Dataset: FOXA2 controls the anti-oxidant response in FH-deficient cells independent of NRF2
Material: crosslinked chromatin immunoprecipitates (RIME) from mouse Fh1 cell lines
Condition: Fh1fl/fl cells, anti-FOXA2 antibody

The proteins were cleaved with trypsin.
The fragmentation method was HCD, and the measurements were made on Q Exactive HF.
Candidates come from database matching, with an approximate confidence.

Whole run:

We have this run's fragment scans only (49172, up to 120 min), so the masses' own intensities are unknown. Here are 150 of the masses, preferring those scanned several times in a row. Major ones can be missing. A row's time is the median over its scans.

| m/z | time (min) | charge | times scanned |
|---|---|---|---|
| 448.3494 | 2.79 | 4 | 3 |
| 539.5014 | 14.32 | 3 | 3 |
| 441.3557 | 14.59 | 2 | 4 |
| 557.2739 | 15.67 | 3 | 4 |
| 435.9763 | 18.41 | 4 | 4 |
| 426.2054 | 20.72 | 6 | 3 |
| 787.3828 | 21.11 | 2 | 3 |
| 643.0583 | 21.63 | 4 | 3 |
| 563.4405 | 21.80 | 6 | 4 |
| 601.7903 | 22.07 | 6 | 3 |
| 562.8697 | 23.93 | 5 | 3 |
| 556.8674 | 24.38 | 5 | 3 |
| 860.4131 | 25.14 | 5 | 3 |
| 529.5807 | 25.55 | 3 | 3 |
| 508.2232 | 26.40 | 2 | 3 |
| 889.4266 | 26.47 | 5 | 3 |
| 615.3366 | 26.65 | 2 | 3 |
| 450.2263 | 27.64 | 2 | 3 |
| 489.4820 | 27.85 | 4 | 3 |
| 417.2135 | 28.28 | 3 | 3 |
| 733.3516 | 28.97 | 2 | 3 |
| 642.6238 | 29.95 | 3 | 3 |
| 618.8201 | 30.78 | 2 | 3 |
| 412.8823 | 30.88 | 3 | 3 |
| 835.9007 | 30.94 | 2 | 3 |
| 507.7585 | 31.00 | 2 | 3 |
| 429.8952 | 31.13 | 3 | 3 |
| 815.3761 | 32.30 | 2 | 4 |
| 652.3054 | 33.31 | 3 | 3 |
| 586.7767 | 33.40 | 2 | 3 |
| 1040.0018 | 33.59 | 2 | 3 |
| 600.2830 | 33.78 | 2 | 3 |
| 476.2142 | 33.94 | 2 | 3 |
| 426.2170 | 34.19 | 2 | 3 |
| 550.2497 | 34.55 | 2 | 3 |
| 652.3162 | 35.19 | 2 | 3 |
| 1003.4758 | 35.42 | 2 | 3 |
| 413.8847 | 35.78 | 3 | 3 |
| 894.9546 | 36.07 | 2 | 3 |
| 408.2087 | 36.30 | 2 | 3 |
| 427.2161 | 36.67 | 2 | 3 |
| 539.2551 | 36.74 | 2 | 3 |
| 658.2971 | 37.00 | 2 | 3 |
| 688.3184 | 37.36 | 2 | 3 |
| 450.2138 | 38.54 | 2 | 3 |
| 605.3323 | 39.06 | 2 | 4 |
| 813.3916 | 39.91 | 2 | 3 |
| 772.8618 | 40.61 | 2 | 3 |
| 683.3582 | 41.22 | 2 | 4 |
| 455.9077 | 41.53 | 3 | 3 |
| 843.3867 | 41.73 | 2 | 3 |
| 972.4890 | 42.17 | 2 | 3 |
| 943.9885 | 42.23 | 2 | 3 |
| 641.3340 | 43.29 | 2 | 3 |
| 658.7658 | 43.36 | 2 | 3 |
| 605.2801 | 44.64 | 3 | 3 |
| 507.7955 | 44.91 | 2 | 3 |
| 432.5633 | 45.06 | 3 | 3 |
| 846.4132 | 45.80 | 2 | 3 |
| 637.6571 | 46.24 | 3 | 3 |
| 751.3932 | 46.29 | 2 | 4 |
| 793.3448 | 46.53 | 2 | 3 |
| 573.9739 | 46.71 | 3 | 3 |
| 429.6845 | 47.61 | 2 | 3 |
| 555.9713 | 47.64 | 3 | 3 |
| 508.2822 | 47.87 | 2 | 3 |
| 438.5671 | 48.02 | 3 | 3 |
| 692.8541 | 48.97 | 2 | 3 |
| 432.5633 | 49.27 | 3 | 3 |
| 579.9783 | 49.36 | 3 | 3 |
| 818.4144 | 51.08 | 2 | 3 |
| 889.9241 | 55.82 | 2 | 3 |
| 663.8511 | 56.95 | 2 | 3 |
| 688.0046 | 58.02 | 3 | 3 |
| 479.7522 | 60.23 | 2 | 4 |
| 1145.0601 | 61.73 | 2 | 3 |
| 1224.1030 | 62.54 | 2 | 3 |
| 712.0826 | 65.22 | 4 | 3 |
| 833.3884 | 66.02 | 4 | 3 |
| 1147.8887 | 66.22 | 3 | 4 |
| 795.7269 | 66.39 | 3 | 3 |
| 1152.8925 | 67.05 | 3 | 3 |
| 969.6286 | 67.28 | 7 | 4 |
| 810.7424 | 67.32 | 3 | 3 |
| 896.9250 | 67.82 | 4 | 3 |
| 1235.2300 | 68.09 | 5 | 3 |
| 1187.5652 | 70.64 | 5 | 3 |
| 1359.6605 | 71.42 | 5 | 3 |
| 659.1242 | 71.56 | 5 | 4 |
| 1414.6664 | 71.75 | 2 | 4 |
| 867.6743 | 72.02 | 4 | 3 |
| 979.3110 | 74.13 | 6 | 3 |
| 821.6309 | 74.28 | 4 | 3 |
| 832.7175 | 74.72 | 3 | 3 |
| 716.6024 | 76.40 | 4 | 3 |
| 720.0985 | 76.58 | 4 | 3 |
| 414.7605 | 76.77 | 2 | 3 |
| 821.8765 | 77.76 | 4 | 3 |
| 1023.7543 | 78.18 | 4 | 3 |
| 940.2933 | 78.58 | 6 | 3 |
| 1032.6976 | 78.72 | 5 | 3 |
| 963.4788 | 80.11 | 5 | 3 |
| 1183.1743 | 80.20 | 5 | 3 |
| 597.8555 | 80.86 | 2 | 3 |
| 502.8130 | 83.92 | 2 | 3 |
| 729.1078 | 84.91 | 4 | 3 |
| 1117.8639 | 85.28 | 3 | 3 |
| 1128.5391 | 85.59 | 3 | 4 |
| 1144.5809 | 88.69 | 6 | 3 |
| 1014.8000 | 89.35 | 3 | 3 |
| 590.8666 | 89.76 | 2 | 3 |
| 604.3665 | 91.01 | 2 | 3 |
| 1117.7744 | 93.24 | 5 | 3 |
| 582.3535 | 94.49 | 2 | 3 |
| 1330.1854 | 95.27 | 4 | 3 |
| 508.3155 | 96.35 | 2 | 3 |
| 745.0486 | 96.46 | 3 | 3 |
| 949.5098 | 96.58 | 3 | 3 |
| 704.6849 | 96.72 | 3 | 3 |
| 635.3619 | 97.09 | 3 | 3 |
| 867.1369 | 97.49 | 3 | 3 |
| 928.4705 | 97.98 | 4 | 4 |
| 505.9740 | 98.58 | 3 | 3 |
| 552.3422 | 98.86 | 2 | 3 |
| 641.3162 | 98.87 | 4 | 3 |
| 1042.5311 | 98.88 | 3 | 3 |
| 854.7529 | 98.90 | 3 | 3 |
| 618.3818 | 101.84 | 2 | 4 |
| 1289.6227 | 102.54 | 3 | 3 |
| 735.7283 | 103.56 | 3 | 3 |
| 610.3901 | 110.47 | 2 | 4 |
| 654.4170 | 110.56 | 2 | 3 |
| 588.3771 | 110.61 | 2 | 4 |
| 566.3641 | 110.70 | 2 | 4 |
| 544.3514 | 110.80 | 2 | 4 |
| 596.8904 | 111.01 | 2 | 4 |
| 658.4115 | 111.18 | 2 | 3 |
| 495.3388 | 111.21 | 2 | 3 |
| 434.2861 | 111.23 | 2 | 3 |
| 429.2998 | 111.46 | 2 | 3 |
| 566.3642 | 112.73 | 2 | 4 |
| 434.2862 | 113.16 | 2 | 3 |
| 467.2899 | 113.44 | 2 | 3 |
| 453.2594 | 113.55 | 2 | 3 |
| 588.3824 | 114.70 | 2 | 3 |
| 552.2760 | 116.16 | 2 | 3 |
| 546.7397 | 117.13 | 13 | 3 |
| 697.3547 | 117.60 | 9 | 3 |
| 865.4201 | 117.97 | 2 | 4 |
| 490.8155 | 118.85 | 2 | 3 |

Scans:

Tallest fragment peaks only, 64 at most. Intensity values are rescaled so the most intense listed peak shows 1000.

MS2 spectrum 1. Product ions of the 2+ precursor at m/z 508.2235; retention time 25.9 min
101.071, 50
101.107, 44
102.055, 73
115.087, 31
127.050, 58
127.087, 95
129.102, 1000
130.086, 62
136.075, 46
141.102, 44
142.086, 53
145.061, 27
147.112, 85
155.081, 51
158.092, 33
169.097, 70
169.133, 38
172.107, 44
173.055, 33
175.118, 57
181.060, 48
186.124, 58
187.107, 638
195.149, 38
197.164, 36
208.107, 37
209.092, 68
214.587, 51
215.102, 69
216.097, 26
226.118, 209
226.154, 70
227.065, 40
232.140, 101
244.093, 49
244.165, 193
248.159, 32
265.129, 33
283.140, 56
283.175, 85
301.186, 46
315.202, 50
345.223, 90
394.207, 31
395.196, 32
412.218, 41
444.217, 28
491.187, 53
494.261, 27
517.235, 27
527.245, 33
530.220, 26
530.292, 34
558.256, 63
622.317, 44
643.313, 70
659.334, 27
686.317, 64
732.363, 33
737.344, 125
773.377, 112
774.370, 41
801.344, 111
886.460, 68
Possible peptides:
  DVDGAYM[Oxidation]TK (0.99)
Source protein: Keratin, type II cytoskeletal 1 (KRT1, P04264, Homo sapiens) (or a close relative), a common contaminant
Fragment ions: 101.107 [immonium K], 129.102 [y1-H2O], 130.086 [y1-NH3], 136.075 [immonium Y], 147.112 [y1], 187.107 [a2], 215.102 [b2], 244.093 [internal-DGA], 248.159 [y2], 395.196 [y3], 494.261 [y4-CH4SO], 558.256 [y4], 622.317 [y6-CH4SO], 686.317 [y6], 737.344 [y7-CH4SO], 801.344 [y7]

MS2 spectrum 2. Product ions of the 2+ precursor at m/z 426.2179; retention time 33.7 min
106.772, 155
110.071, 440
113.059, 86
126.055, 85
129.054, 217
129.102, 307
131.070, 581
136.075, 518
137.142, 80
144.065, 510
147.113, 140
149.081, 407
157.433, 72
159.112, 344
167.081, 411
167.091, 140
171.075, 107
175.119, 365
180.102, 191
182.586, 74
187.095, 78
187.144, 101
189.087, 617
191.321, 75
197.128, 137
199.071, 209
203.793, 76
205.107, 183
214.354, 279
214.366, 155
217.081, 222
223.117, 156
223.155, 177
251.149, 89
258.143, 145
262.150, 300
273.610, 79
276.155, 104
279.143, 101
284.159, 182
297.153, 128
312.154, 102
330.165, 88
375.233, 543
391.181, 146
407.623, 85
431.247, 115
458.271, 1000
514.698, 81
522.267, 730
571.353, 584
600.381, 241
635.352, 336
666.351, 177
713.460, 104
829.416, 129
Possible peptides:
  DTLM[Oxidation]ISR (0.99)
Fragment ions: 175.119 [y1], 189.087 [a2], 199.071 [b2-H2O], 217.081 [b2], 262.150 [y2], 312.154 [b3-H2O], 330.165 [b3], 375.233 [y3], 458.271 [y4-CH4SO], 522.267 [y4], 571.353 [y5-CH4SO], 635.352 [y5]

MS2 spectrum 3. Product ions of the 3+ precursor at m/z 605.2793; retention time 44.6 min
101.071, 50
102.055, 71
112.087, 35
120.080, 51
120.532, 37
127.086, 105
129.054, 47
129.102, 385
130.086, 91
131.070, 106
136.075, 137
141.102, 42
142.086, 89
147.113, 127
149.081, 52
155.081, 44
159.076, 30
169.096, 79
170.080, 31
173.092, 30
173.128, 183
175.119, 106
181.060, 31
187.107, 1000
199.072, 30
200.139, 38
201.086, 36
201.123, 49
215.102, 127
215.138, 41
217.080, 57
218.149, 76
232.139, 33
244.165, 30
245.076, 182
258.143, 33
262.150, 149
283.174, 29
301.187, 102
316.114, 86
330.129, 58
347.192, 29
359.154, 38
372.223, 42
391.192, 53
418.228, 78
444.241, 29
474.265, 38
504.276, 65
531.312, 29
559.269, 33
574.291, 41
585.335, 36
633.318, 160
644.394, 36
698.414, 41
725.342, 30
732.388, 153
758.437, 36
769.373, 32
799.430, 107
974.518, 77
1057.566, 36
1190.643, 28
Possible peptides:
  DVDEAYM[Oxidation]NKVELESR (0.99)
Source protein: Keratin, type II cytoskeletal 8 (Krt8, P11679) (or a close relative)
Fragment ions: 102.055 [immonium E], 112.087 [immonium R-NH3], 136.075 [immonium Y], 175.119 [y1], 187.107 [a2], 215.102 [b2], 262.150 [y2], 316.114 [internal-DEA], 330.129 [b3], 391.192 [y3], 504.276 [y4], 633.318 [y5], 732.388 [y6], 974.518 [y8], 1057.566 [y9-CH4SO]

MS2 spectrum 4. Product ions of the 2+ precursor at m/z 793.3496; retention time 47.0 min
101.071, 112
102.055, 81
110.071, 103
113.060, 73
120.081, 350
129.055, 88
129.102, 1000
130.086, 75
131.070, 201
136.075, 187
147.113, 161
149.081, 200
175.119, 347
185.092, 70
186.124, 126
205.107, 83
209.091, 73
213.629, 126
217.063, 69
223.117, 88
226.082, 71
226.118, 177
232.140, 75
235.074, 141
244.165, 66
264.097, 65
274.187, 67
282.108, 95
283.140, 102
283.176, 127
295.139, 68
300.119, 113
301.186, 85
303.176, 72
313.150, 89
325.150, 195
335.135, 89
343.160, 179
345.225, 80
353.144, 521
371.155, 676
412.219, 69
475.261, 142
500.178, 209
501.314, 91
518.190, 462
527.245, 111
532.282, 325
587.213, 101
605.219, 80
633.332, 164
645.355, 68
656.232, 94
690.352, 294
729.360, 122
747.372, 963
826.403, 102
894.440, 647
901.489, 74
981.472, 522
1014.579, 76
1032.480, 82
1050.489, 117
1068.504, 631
Possible peptides:
  [Gln->pyro-Glu]-QTSAM[Oxidation]SSFGGTGGGSVR (0.99)
Source protein: Keratin, type I cytoskeletal 19 (Krt19, P19001) (or a close relative)
Fragment ions: 101.071 [immonium Q], 120.081 [immonium F], 175.119 [y1], 185.092 [a2], 217.063 [internal-M[Oxidation]S-H2O], 235.074 [internal-M[Oxidation]S], 274.187 [y2], 282.108 [b3-H2O], 300.119 [b3], 343.160 [a4], 353.144 [b4-H2O], 371.155 [b4], 475.261 [y5], 500.178 [b5-H2O], 518.190 [b5], 532.282 [y6], 587.213 [b6-H2O], 605.219 [b6], 633.332 [y7], 690.352 [y8], 729.360 [y9-H2O], 747.372 [y9], 894.440 [y10], 981.472 [y11], 1050.489 [y12-H2O], 1068.504 [y12]

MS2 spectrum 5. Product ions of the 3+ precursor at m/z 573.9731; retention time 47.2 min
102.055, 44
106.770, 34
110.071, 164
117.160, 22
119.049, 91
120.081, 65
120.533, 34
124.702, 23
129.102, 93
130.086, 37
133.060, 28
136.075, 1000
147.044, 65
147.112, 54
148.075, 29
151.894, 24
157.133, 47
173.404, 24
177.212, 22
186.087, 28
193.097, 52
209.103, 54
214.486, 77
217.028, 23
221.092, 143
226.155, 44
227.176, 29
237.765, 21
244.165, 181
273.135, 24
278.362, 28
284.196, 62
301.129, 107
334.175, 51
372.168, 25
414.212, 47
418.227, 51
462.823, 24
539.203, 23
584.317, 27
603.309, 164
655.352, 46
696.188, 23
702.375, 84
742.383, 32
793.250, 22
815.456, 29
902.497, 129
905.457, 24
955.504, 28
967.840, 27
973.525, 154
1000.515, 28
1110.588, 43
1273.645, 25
Possible peptides:
  YGLIYHASLVGQSSPK (0.99)
Source protein: Nucleolar protein 58 (Nop58, Q6DFW4)
Fragment ions: 110.071 [immonium H], 129.102 [y1-H2O], 130.086 [y1-NH3], 136.075 [immonium Y], 147.112 [y1], 186.087 [internal-GQ], 193.097 [a2], 209.103 [internal-HA], 221.092 [b2], 226.155 [y2-H2O], 227.176 [internal-LI], 244.165 [y2], 273.135 [internal-YH-CO], 284.196 [internal-GLI], 301.129 [internal-YH], 334.175 [b3], 372.168 [internal-YHA], 414.212 [internal-IYH], 418.227 [y4], 603.309 [y6], 702.375 [y7], 815.456 [y8], 902.497 [y9], 905.457 [b8], 955.504 [y10-H2O], 973.525 [y10], 1000.515 [b9-H2O], 1110.588 [y11], 1273.645 [y12]

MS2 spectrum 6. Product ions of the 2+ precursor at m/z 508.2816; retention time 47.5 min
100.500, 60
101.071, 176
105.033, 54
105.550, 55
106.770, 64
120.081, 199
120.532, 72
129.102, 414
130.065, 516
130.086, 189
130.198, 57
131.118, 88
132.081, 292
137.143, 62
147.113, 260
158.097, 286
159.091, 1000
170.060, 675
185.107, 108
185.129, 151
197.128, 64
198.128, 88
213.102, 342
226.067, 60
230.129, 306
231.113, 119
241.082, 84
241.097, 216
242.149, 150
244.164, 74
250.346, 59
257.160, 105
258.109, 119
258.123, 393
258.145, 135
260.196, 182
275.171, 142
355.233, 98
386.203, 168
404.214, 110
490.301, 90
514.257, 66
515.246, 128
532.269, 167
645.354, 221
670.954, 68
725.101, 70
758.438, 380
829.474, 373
Possible peptides:
  WALLQEQK (0.99)
Source protein: Keratin, type II cytoskeletal 7 (Krt7, Q9DCV7) (or a close relative)
Fragment ions: 101.071 [immonium Q], 129.102 [y1-H2O], 130.086 [y1-NH3], 147.113 [y1], 159.091 [immonium W], 185.129 [internal-AL], 230.129 [a2], 242.149 [internal-LQ], 257.160 [y2-H2O], 258.109 [internal-QE], 258.123 [b2], 258.145 [y2-NH3], 275.171 [y2], 355.233 [internal-LLQ], 386.203 [y3-H2O], 404.214 [y3], 514.257 [y4-H2O], 515.246 [y4-NH3], 532.269 [y4], 645.354 [y5], 758.438 [y6], 829.474 [y7]

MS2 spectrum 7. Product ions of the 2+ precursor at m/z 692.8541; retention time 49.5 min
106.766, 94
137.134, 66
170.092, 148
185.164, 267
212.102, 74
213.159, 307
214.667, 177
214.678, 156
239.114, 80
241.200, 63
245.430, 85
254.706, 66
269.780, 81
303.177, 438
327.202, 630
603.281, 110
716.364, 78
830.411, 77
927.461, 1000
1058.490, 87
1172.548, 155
Possible peptides:
  VINQ[Deamidated]M[Oxidation]LEFAFR (0.25)
  VIN[Deamidated]QM[Oxidation]LEFAFR (0.05)
  something else (0.70)
Positional isomers that this scan does not fully resolve.
Source protein: Transcription initiation factor TFIID subunit 9B (Taf9b, Q6NZA9) (or a close relative), if the peptide is right
Fragment ions for the first candidate: 185.164 [a2], 213.159 [b2], 327.202 [b3], 603.281 [b5], 716.364 [b6], 1058.490 [y8], 1172.548 [y9]

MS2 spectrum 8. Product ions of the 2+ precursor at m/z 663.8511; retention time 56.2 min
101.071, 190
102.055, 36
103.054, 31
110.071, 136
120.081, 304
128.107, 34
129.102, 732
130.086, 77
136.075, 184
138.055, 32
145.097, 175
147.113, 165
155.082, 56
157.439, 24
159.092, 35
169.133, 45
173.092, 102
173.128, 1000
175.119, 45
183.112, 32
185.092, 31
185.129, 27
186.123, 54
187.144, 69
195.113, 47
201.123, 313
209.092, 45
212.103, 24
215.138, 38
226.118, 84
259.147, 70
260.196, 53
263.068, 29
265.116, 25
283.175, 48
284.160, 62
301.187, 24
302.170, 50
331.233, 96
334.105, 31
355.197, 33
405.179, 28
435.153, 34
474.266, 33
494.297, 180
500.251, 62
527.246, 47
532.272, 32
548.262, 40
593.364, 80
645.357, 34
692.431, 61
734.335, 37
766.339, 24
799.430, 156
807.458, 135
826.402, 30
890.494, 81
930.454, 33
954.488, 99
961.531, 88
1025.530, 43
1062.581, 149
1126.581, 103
Possible peptides:
  TVTAM[Oxidation]DVVYALK (0.99)
Source protein: Histone H4 (H4c1, P62806)
Fragment ions: 129.102 [y1-H2O], 130.086 [y1-NH3], 136.075 [immonium Y], 145.097 [internal-TA-CO], 147.113 [y1], 155.082 [internal-TA-H2O], 173.092 [internal-TA], 173.128 [a2], 183.112 [b2-H2O], 185.129 [internal-AL], 201.123 [b2], 260.196 [y2], 263.068 [internal-M[Oxidation]D], 284.160 [b3-H2O], 302.170 [b3], 331.233 [y3], 334.105 [internal-AM[Oxidation]D], 355.197 [b4-H2O], 435.153 [internal-TAM[Oxidation]D], 494.297 [y4], 593.364 [y5], 692.431 [y6], 734.335 [b7], 807.458 [y7], 890.494 [y8-CH4SO], 954.488 [y8], 961.531 [y9-CH4SO], 1025.530 [y9], 1062.581 [y10-CH4SO], 1126.581 [y10]

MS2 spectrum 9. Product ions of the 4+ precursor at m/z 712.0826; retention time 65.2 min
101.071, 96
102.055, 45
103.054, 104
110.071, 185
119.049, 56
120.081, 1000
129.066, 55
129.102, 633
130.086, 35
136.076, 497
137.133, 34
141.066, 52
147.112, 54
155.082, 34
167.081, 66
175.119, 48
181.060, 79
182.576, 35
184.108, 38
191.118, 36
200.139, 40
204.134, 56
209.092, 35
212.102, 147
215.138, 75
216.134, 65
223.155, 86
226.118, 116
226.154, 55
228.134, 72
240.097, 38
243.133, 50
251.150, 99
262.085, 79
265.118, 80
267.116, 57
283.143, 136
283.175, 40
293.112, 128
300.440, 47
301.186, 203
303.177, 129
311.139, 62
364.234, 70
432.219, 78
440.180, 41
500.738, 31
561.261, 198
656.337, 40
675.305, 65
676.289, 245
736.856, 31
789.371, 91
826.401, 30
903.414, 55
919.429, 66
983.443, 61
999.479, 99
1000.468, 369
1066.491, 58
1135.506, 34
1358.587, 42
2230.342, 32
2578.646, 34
Possible peptides:
  FNKDQQSAFYEILNM[Oxidation]PNLN[Deamidated]EEQR (0.98)
Source protein: Immunoglobulin G-binding protein A (spa, P38507, Staphylococcus aureus), a common contaminant
Fragment ions: 101.071 [immonium Q], 102.055 [immonium E], 120.081 [immonium F], 136.076 [immonium Y], 175.119 [y1], 184.108 [internal-PN-CO], 200.139 [internal-LN-CO], 212.102 [internal-PN], 215.138 [internal-EI-CO], 228.134 [internal-LN], 243.133 [internal-EI], 262.085 [internal-NM[Oxidation]], 265.118 [internal-YE-CO], 283.143 [internal-FY-CO], 293.112 [internal-YE], 303.177 [y2], 311.139 [internal-FY], 432.219 [y3], 440.180 [internal-FYE], 500.738 [y8^2], 561.261 [y4], 676.289 [y5], 789.371 [y6], 903.414 [y7], 919.429 [b8], 983.443 [y8-NH3], 1000.468 [y8], 1066.491 [b9], 1358.587 [b11]

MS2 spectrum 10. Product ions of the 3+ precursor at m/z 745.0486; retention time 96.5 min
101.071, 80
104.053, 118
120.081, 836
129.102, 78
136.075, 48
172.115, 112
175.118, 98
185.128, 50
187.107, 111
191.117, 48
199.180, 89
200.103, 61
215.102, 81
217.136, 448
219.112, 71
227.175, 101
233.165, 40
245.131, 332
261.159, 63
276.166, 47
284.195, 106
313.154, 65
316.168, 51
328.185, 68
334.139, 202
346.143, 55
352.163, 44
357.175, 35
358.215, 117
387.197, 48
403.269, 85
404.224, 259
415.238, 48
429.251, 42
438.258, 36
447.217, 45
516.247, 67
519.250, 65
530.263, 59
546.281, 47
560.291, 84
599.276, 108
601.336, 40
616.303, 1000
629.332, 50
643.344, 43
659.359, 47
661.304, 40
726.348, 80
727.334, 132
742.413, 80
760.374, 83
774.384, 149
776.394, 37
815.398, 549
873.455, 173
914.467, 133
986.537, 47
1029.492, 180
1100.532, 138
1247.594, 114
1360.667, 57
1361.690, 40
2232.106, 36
Possible peptides:
  MLIAMVDVIFADVAQPDQTR (0.99)
Source protein: rRNA 2'-O-methyltransferase fibrillarin (Fbl, P35550)
Fragment ions: 101.071 [immonium Q], 104.053 [immonium M], 120.081 [immonium F], 175.118 [y1], 185.128 [internal-IA], 187.107 [internal-VD-CO], 191.117 [internal-FA-CO], 199.180 [internal-LI-CO], 200.103 [internal-AQ], 215.102 [internal-VD], 217.136 [a2], 219.112 [internal-FA], 227.175 [internal-LI], 233.165 [internal-IF-CO], 245.131 [b2], 261.159 [internal-IF], 276.166 [y2], 316.168 [internal-IAM], 328.185 [internal-DVI], 334.139 [internal-FAD], 346.143 [internal-MVD], 357.175 [internal-ADVA], 358.215 [b3], 387.197 [y3-NH3], 404.224 [y3], 415.238 [internal-IAMV], 429.251 [b4], 519.250 [y4], 560.291 [b5], 599.276 [y5-NH3], 616.303 [y5], 659.359 [b6], 726.348 [y6-H2O], 727.334 [y6-NH3], 774.384 [b7], 815.398 [y7], 873.455 [b8], 914.467 [y8], 986.537 [b9], 1029.492 [y9], 1100.532 [y10], 1247.594 [y11]

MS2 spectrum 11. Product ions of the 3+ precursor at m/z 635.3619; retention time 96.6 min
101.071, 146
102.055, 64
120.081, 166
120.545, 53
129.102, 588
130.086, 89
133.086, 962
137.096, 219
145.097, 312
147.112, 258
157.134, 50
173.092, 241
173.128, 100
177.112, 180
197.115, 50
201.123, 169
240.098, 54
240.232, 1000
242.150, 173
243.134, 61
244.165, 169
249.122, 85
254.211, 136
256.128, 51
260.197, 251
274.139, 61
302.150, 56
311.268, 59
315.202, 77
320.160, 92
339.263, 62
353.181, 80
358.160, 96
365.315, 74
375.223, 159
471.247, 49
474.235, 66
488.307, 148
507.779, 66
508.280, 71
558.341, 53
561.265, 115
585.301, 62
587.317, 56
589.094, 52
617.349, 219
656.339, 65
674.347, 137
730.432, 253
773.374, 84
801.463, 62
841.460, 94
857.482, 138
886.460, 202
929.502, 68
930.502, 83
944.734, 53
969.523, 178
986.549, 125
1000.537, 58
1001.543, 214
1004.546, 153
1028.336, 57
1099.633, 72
Possible peptides:
  TATFAISILQQIELDLK (0.99)
Source protein: Eukaryotic initiation factor 4A-I (Eif4a1, P60843)
Fragment ions: 101.071 [immonium Q], 102.055 [immonium E], 120.081 [immonium F], 129.102 [y1-H2O], 130.086 [y1-NH3], 145.097 [a2], 147.112 [y1], 173.092 [b2], 256.128 [b3-H2O], 260.197 [y2], 274.139 [b3], 302.150 [internal-ATF-H2O], 320.160 [internal-ATF], 358.160 [internal-ELD], 375.223 [y3], 471.247 [internal-IELD], 474.235 [b5-H2O], 488.307 [y4], 587.317 [b6-H2O], 617.349 [y5], 674.347 [b7-H2O], 730.432 [y6], 841.460 [y7-NH3], 857.482 [y15-H2O^2], 969.523 [y8-NH3], 986.549 [y8], 1099.633 [y9]

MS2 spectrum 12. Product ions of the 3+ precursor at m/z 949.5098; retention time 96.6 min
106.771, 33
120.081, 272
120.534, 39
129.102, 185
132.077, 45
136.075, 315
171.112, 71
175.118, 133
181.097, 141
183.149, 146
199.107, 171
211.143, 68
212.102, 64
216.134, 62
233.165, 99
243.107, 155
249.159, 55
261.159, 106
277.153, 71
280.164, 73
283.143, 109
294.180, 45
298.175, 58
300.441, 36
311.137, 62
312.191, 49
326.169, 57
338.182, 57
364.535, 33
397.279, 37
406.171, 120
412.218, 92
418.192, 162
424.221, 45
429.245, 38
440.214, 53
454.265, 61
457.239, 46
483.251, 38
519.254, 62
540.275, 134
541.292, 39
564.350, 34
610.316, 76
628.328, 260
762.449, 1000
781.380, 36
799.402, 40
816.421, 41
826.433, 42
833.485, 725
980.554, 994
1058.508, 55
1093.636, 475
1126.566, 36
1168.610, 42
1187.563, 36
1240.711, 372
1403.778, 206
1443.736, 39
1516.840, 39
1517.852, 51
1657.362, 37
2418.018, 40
Possible peptides:
  SSKDPLPTVNQYLYFLFAPTLIYR (0.98)
Source protein: Sterol O-acyltransferase 1 (Soat1, Q61263)
Fragment ions: 120.081 [immonium F], 136.075 [immonium Y], 171.112 [internal-PT-CO], 175.118 [y1], 181.097 [internal-PT-H2O], 183.149 [internal-PL-CO], 199.107 [internal-PT], 211.143 [internal-PL], 216.134 [internal-SK], 233.165 [internal-FL-CO], 243.107 [internal-NQ], 249.159 [internal-YL-CO], 261.159 [internal-FL], 277.153 [internal-YL], 280.164 [internal-PTV-H2O], 283.143 [internal-YF-CO], 294.180 [internal-LPT-H2O], 298.175 [internal-PTV], 311.137 [internal-YF], 312.191 [internal-LPT], 326.169 [internal-DPL], 338.182 [y2], 406.171 [internal-NQY], 412.218 [internal-PTVN], 418.192 [b4], 424.221 [internal-LYF], 429.245 [internal-LFAP], 440.214 [internal-YLY], 454.265 [internal-KDPL], 519.254 [internal-NQYL], 540.275 [internal-PTVNQ], 564.350 [y4], 610.316 [b6-H2O], 628.328 [b6], 762.449 [y6], 826.433 [b8], 833.485 [y7], 980.554 [y8], 1093.636 [y9], 1240.711 [y10], 1403.778 [y11], 1443.736 [b13], 1516.840 [y12], 1517.852 [y12+i]

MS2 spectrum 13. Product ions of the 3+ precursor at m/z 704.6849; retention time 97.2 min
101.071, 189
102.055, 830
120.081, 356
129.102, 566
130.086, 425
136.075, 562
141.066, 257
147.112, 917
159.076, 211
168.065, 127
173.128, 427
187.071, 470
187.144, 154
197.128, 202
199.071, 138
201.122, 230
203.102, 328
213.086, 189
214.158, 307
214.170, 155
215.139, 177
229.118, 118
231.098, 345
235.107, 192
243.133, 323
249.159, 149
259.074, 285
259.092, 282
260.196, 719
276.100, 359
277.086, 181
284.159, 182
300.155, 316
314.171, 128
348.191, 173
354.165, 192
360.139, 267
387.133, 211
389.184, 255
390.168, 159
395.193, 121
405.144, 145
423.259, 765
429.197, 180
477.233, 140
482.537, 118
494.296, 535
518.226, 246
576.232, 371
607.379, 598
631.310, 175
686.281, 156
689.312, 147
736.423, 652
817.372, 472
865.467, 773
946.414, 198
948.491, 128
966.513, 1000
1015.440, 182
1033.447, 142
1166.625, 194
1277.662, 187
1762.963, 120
Possible peptides:
  ADLEM[Oxidation]QIESLTEELAYLK (0.99)
Source protein: Keratin, type I cytoskeletal 10 (KRT10, P13645, Homo sapiens) (or a close relative), a common contaminant
Fragment ions: 101.071 [immonium Q], 102.055 [immonium E], 129.102 [y1-H2O], 130.086 [y1-NH3], 136.075 [immonium Y], 147.112 [y1], 159.076 [a2], 173.128 [internal-SL-CO], 187.071 [b2], 187.144 [internal-LT-CO], 197.128 [internal-LT-H2O], 201.122 [internal-SL], 203.102 [internal-TE-CO], 213.086 [internal-TE-H2O], 215.139 [internal-LT], 229.118 [internal-DL], 231.098 [internal-TE], 235.107 [internal-AY], 243.133 [internal-LE], 259.074 [internal-EM[Oxidation]-H2O], 259.092 [internal-EE], 260.196 [y2], 276.100 [internal-M[Oxidation]Q], 277.086 [internal-EM[Oxidation]], 300.155 [b3], 314.171 [internal-ELA], 348.191 [internal-LAY], 360.139 [internal-TEE], 387.133 [internal-EM[Oxidation]Q-H2O], 389.184 [internal-M[Oxidation]QI], 390.168 [internal-LEM[Oxidation]], 405.144 [internal-EM[Oxidation]Q], 423.259 [y3], 429.197 [b4], 477.233 [internal-ELAY], 494.296 [y4], 518.226 [internal-LEM[Oxidation]Q], 576.232 [b5], 607.379 [y5], 686.281 [b6-H2O], 736.423 [y6], 817.372 [b7], 865.467 [y7], 946.414 [b8], 966.513 [y8], 1015.440 [b9-H2O], 1033.447 [b9], 1166.625 [y10], 1277.662 [y11-H2O]

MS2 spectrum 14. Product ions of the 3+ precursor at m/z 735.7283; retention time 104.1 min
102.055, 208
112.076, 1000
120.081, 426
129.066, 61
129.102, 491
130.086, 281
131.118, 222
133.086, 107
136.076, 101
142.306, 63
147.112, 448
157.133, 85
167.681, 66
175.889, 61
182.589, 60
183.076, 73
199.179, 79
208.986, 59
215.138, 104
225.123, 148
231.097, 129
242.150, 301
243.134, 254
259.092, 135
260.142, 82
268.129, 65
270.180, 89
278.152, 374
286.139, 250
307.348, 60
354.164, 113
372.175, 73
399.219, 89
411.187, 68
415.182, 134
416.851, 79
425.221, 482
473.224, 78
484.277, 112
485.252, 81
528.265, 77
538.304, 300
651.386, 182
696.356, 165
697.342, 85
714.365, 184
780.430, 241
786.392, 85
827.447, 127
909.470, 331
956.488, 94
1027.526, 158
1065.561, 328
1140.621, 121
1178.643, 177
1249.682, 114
Possible peptides:
  LQLETEIEALK[Formyl]EELLFMK (0.90)
Source protein: Keratin, type I cytoskeletal 18 (Krt18, P05784) (or a close relative)
Fragment ions: 102.055 [immonium E], 120.081 [immonium F], 129.102 [y1-H2O], 130.086 [y1-NH3], 147.112 [y1], 215.138 [internal-LE-CO], 225.123 [b2-NH3], 231.097 [internal-ET], 242.150 [b2], 243.134 [internal-LE], 259.092 [internal-EE], 260.142 [y2-H2O], 268.129 [internal-K[Formyl]E-H2O], 270.180 [internal-LK[Formyl]], 278.152 [y2], 286.139 [internal-K[Formyl]E], 354.164 [internal-EIE-H2O], 372.175 [internal-EIE], 399.219 [internal-LK[Formyl]E], 415.182 [internal-K[Formyl]EE], 425.221 [y3], 473.224 [internal-LETE], 484.277 [b4], 528.265 [internal-LK[Formyl]EE], 538.304 [y4], 651.386 [y5], 696.356 [b6-H2O], 697.342 [b6-NH3], 714.365 [b6], 780.430 [y6], 827.447 [b7], 909.470 [y7], 956.488 [b8], 1027.526 [b9], 1065.561 [y8], 1140.621 [b10], 1178.643 [y9], 1249.682 [y10]

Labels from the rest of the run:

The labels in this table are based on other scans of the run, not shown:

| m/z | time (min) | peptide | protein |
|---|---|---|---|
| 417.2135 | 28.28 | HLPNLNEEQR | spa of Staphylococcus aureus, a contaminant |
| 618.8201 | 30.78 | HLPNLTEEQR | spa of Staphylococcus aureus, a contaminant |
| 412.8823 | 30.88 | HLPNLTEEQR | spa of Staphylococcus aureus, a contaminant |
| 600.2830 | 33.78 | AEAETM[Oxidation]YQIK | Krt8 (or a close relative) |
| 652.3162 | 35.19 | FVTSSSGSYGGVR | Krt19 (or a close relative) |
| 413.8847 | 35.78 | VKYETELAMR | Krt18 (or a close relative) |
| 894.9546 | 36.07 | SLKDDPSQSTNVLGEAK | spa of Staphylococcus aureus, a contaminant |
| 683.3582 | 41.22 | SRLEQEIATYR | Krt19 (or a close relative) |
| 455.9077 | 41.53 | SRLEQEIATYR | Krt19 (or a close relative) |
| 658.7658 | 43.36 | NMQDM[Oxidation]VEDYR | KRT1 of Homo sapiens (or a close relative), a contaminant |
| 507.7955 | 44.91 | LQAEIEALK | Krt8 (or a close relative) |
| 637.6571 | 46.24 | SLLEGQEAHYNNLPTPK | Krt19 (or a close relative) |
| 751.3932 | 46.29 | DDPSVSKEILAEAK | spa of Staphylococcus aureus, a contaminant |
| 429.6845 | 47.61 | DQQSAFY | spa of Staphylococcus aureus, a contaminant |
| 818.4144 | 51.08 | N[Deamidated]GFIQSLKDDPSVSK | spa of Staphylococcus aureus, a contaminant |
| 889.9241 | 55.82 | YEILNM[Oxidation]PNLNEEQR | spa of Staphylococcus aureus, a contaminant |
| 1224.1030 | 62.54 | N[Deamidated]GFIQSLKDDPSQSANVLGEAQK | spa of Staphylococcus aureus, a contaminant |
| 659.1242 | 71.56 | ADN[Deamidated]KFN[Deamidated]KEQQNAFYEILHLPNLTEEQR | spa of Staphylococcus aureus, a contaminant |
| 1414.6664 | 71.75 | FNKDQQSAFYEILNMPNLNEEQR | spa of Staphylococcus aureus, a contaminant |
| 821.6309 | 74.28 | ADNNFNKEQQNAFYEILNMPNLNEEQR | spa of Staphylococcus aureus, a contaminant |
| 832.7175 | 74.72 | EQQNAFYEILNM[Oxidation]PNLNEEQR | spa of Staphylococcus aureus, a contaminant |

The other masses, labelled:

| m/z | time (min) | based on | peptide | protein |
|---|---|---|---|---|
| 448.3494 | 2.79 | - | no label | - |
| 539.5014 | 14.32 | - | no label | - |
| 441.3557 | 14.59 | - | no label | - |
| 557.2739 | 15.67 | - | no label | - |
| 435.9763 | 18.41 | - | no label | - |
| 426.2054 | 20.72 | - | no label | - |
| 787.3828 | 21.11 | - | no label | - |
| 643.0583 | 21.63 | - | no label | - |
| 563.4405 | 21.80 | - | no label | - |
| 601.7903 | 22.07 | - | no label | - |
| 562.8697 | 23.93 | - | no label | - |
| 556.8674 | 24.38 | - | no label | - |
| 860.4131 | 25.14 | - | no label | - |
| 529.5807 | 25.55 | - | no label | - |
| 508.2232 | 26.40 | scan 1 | DVDGAYM[Oxidation]TK | KRT1 of Homo sapiens (or a close relative), a contaminant |
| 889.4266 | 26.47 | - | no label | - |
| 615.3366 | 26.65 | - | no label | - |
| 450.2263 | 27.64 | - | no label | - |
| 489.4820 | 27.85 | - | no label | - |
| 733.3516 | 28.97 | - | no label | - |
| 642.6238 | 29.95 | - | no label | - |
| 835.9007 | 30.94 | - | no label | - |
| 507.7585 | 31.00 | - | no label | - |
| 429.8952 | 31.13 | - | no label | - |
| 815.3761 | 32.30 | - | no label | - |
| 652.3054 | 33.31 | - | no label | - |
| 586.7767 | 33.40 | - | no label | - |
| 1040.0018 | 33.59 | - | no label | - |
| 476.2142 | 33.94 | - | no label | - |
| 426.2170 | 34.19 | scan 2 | DTLM[Oxidation]ISR | - |
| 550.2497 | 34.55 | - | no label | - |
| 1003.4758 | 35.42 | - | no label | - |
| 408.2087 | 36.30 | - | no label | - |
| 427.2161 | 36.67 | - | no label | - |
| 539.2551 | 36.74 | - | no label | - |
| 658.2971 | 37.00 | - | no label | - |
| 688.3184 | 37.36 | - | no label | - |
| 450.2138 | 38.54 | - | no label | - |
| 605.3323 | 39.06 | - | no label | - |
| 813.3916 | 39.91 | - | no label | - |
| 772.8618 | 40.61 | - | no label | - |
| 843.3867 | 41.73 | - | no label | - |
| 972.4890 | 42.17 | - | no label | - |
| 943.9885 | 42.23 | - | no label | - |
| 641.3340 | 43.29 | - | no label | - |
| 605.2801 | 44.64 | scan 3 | DVDEAYM[Oxidation]NKVELESR | Krt8 (or a close relative) |
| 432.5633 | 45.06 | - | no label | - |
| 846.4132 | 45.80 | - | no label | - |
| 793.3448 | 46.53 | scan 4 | [Gln->pyro-Glu]-QTSAM[Oxidation]SSFGGTGGGSVR | Krt19 (or a close relative) |
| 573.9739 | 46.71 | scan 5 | YGLIYHASLVGQSSPK | Nop58 |
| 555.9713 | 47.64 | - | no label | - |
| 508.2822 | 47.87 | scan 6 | WALLQEQK | Krt7 (or a close relative) |
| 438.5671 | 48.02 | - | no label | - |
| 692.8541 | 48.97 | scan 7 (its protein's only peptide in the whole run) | VINQ[Deamidated]M[Oxidation]LEFAFR (only a guess) | Taf9b (or a close relative), if the peptide is right (rests on one peptide) |
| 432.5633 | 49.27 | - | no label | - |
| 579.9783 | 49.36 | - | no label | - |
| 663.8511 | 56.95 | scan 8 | TVTAM[Oxidation]DVVYALK | H4c1 |
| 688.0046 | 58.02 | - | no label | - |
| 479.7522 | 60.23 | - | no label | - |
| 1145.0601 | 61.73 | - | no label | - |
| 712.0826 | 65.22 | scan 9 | FNKDQQSAFYEILNM[Oxidation]PNLN[Deamidated]EEQR | spa of Staphylococcus aureus, a contaminant |
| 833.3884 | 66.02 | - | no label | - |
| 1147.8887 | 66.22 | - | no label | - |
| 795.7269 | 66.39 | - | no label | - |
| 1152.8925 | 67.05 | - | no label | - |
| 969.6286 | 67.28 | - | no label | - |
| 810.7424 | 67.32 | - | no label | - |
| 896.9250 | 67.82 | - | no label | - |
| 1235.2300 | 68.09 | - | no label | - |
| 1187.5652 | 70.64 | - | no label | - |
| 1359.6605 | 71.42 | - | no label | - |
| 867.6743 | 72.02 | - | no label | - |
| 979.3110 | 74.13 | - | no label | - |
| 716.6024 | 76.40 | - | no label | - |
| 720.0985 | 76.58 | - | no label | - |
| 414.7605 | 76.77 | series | likely an ethoxylated polymer, in a series with steps of C2H4O | - |
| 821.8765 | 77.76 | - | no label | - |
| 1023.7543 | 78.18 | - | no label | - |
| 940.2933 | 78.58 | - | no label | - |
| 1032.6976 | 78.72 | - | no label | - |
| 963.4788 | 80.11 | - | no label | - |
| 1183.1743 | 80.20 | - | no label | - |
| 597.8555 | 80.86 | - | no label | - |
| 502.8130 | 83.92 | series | likely an ethoxylated polymer, in a series with steps of C2H4O | - |
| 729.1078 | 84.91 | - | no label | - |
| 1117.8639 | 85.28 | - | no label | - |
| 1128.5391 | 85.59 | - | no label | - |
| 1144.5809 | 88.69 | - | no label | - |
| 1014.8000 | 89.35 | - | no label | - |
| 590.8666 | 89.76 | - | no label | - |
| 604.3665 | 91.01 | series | likely an ethoxylated polymer, in a series with steps of C2H4O | - |
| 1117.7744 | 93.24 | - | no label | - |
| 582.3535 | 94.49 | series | likely an ethoxylated polymer, in a series with steps of C2H4O | - |
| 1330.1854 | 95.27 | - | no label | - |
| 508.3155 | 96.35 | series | likely an ethoxylated polymer, in a series with steps of C2H4O | - |
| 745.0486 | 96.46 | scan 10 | MLIAMVDVIFADVAQPDQTR | Fbl |
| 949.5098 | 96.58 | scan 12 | SSKDPLPTVNQYLYFLFAPTLIYR | Soat1 |
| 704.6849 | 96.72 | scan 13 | ADLEM[Oxidation]QIESLTEELAYLK | KRT10 of Homo sapiens (or a close relative), a contaminant |
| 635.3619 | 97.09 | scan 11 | TATFAISILQQIELDLK | Eif4a1 |
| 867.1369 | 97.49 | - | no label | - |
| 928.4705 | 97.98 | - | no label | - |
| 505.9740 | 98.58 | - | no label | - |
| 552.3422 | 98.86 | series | likely an ethoxylated polymer, in a series with steps of C2H4O | - |
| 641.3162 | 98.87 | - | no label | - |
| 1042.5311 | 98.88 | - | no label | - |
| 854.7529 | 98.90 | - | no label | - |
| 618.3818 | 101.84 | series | likely an ethoxylated polymer, in a series with steps of C2H4O | - |
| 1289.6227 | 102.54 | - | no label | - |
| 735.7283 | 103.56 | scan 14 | LQLETEIEALK[Formyl]EELLFMK | Krt18 (or a close relative) |
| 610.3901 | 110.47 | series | likely an ethoxylated polymer, in a series with steps of C2H4O | - |
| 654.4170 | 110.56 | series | likely an ethoxylated polymer, in a series with steps of C2H4O | - |
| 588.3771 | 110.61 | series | likely an ethoxylated polymer, in a series with steps of C2H4O | - |
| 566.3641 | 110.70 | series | likely an ethoxylated polymer, in a series with steps of C2H4O | - |
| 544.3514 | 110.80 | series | likely an ethoxylated polymer, in a series with steps of C2H4O | - |
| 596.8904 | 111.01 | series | likely an ethoxylated polymer, in a series with steps of C2H4O | - |
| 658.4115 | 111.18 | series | likely an ethoxylated polymer, in a series with steps of C2H4O | - |
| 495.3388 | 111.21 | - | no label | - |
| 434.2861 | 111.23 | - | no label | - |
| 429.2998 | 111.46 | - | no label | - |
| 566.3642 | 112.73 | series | likely an ethoxylated polymer, in a series with steps of C2H4O | - |
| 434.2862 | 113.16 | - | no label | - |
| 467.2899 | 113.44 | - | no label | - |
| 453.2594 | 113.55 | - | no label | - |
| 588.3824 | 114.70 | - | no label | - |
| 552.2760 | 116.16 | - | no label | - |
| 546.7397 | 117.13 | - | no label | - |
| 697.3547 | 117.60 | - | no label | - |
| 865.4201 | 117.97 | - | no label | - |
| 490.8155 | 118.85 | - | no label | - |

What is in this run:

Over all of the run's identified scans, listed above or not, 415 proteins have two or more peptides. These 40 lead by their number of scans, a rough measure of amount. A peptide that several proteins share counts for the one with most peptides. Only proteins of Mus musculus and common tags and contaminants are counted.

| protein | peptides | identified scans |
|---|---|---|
| Immunoglobulin G-binding protein A (spa, P38507, Staphylococcus aureus), a common contaminant | 147 | 972 |
| Keratin, type I cytoskeletal 19 (Krt19, P19001) | 71 | 306 |
| Keratin, type II cytoskeletal 8 (Krt8, P11679) | 59 | 299 |
| Keratin, type II cytoskeletal 7 (Krt7, Q9DCV7) | 66 | 248 |
| Plectin (Plec, Q9QXS1) | 118 | 156 |
| Keratin, type I cytoskeletal 18 (Krt18, P05784) | 53 | 148 |
| Myb-binding protein 1A (Mybbp1a, Q7TPV4) | 43 | 84 |
| Keratin, type II cytoskeletal 1 (KRT1, P04264, Homo sapiens), a common contaminant | 32 | 75 |
| Cingulin (Cgn, P59242) | 46 | 73 |
| Keratin, type I cytoskeletal 16 (KRT16, P08779, Homo sapiens), a common contaminant | 34 | 69 |
| Keratin, type I cytoskeletal 9 (KRT9, P35527, Homo sapiens), a common contaminant | 24 | 59 |
| Keratin, type I cytoskeletal 10 (KRT10, P13645, Homo sapiens), a common contaminant | 24 | 47 |
| Nucleolin (Ncl, P09405) | 21 | 43 |
| Desmoplakin (Dsp, E9Q557) | 39 | 42 |
| Albumin (ALB, P02769, Bos taurus), a common contaminant | 18 | 38 |
| Sterol O-acyltransferase 1 (Soat1, Q61263) | 17 | 36 |
| Histone H4 (H4c1, P62806) | 13 | 33 |
| Keratin, type II cytoskeletal 6B (KRT6B, P04259, Homo sapiens), a common contaminant | 18 | 31 |
| Protein RRP5 homolog (Pdcd11, Q6NS46) | 26 | 29 |
| Myosin-9 (Myh9, Q8VDD5) | 25 | 29 |
| Nucleophosmin (Npm1, Q61937) | 8 | 25 |
| Actin, cytoplasmic 2 (Actg1, P63260) (or a close relative) | 16 | 24 |
| Prelamin-A/C (Lmna, P48678) | 19 | 23 |
| Nucleolar protein 56 (Nop56, Q9D6Z1) | 17 | 23 |
| Glyceraldehyde-3-phosphate dehydrogenase (Gapdh, P16858) | 12 | 23 |
| Keratin, type I cytoskeletal 14 (KRT14, P02533, Homo sapiens), a common contaminant | 12 | 22 |
| Filamin-A (Flna, Q8BTM8) | 21 | 21 |
| Heat shock cognate 71 kDa protein (Hspa8, P63017) | 19 | 21 |
| Nucleolar RNA helicase 2 (Ddx21, Q9JIK5) | 19 | 21 |
| Trypsin (P00761, Sus scrofa), a common contaminant | 7 | 21 |
| Crystallin beta-gamma domain containing 1 (Crybg1, A0A0G2JG52) | 18 | 20 |
| Centrosomal protein of 152 kDa (Cep152, A2AUM9) | 16 | 20 |
| Elongation factor 2 (Eef2, P58252) | 16 | 20 |
| Probable ATP-dependent RNA helicase DDX5 (Ddx5, Q61656) | 16 | 20 |
| Histone H2AX (H2ax, P27661) (or a close relative) | 12 | 20 |
| Histone H2B type 1-C/E/G (H2bc4, Q6ZWY9) (or a close relative) | 9 | 20 |
| Heterogeneous nuclear ribonucleoproteins A2/B1 (Hnrnpa2b1, O88569) | 17 | 19 |
| 28S rRNA (cytosine-C(5))-methyltransferase (Nop2, Q922K7) | 14 | 19 |
| Tubulin beta-5 chain (Tubb5, P99024) | 15 | 18 |
| Protein transport protein Sec16A (Sec16a, E9QAT4) | 15 | 18 |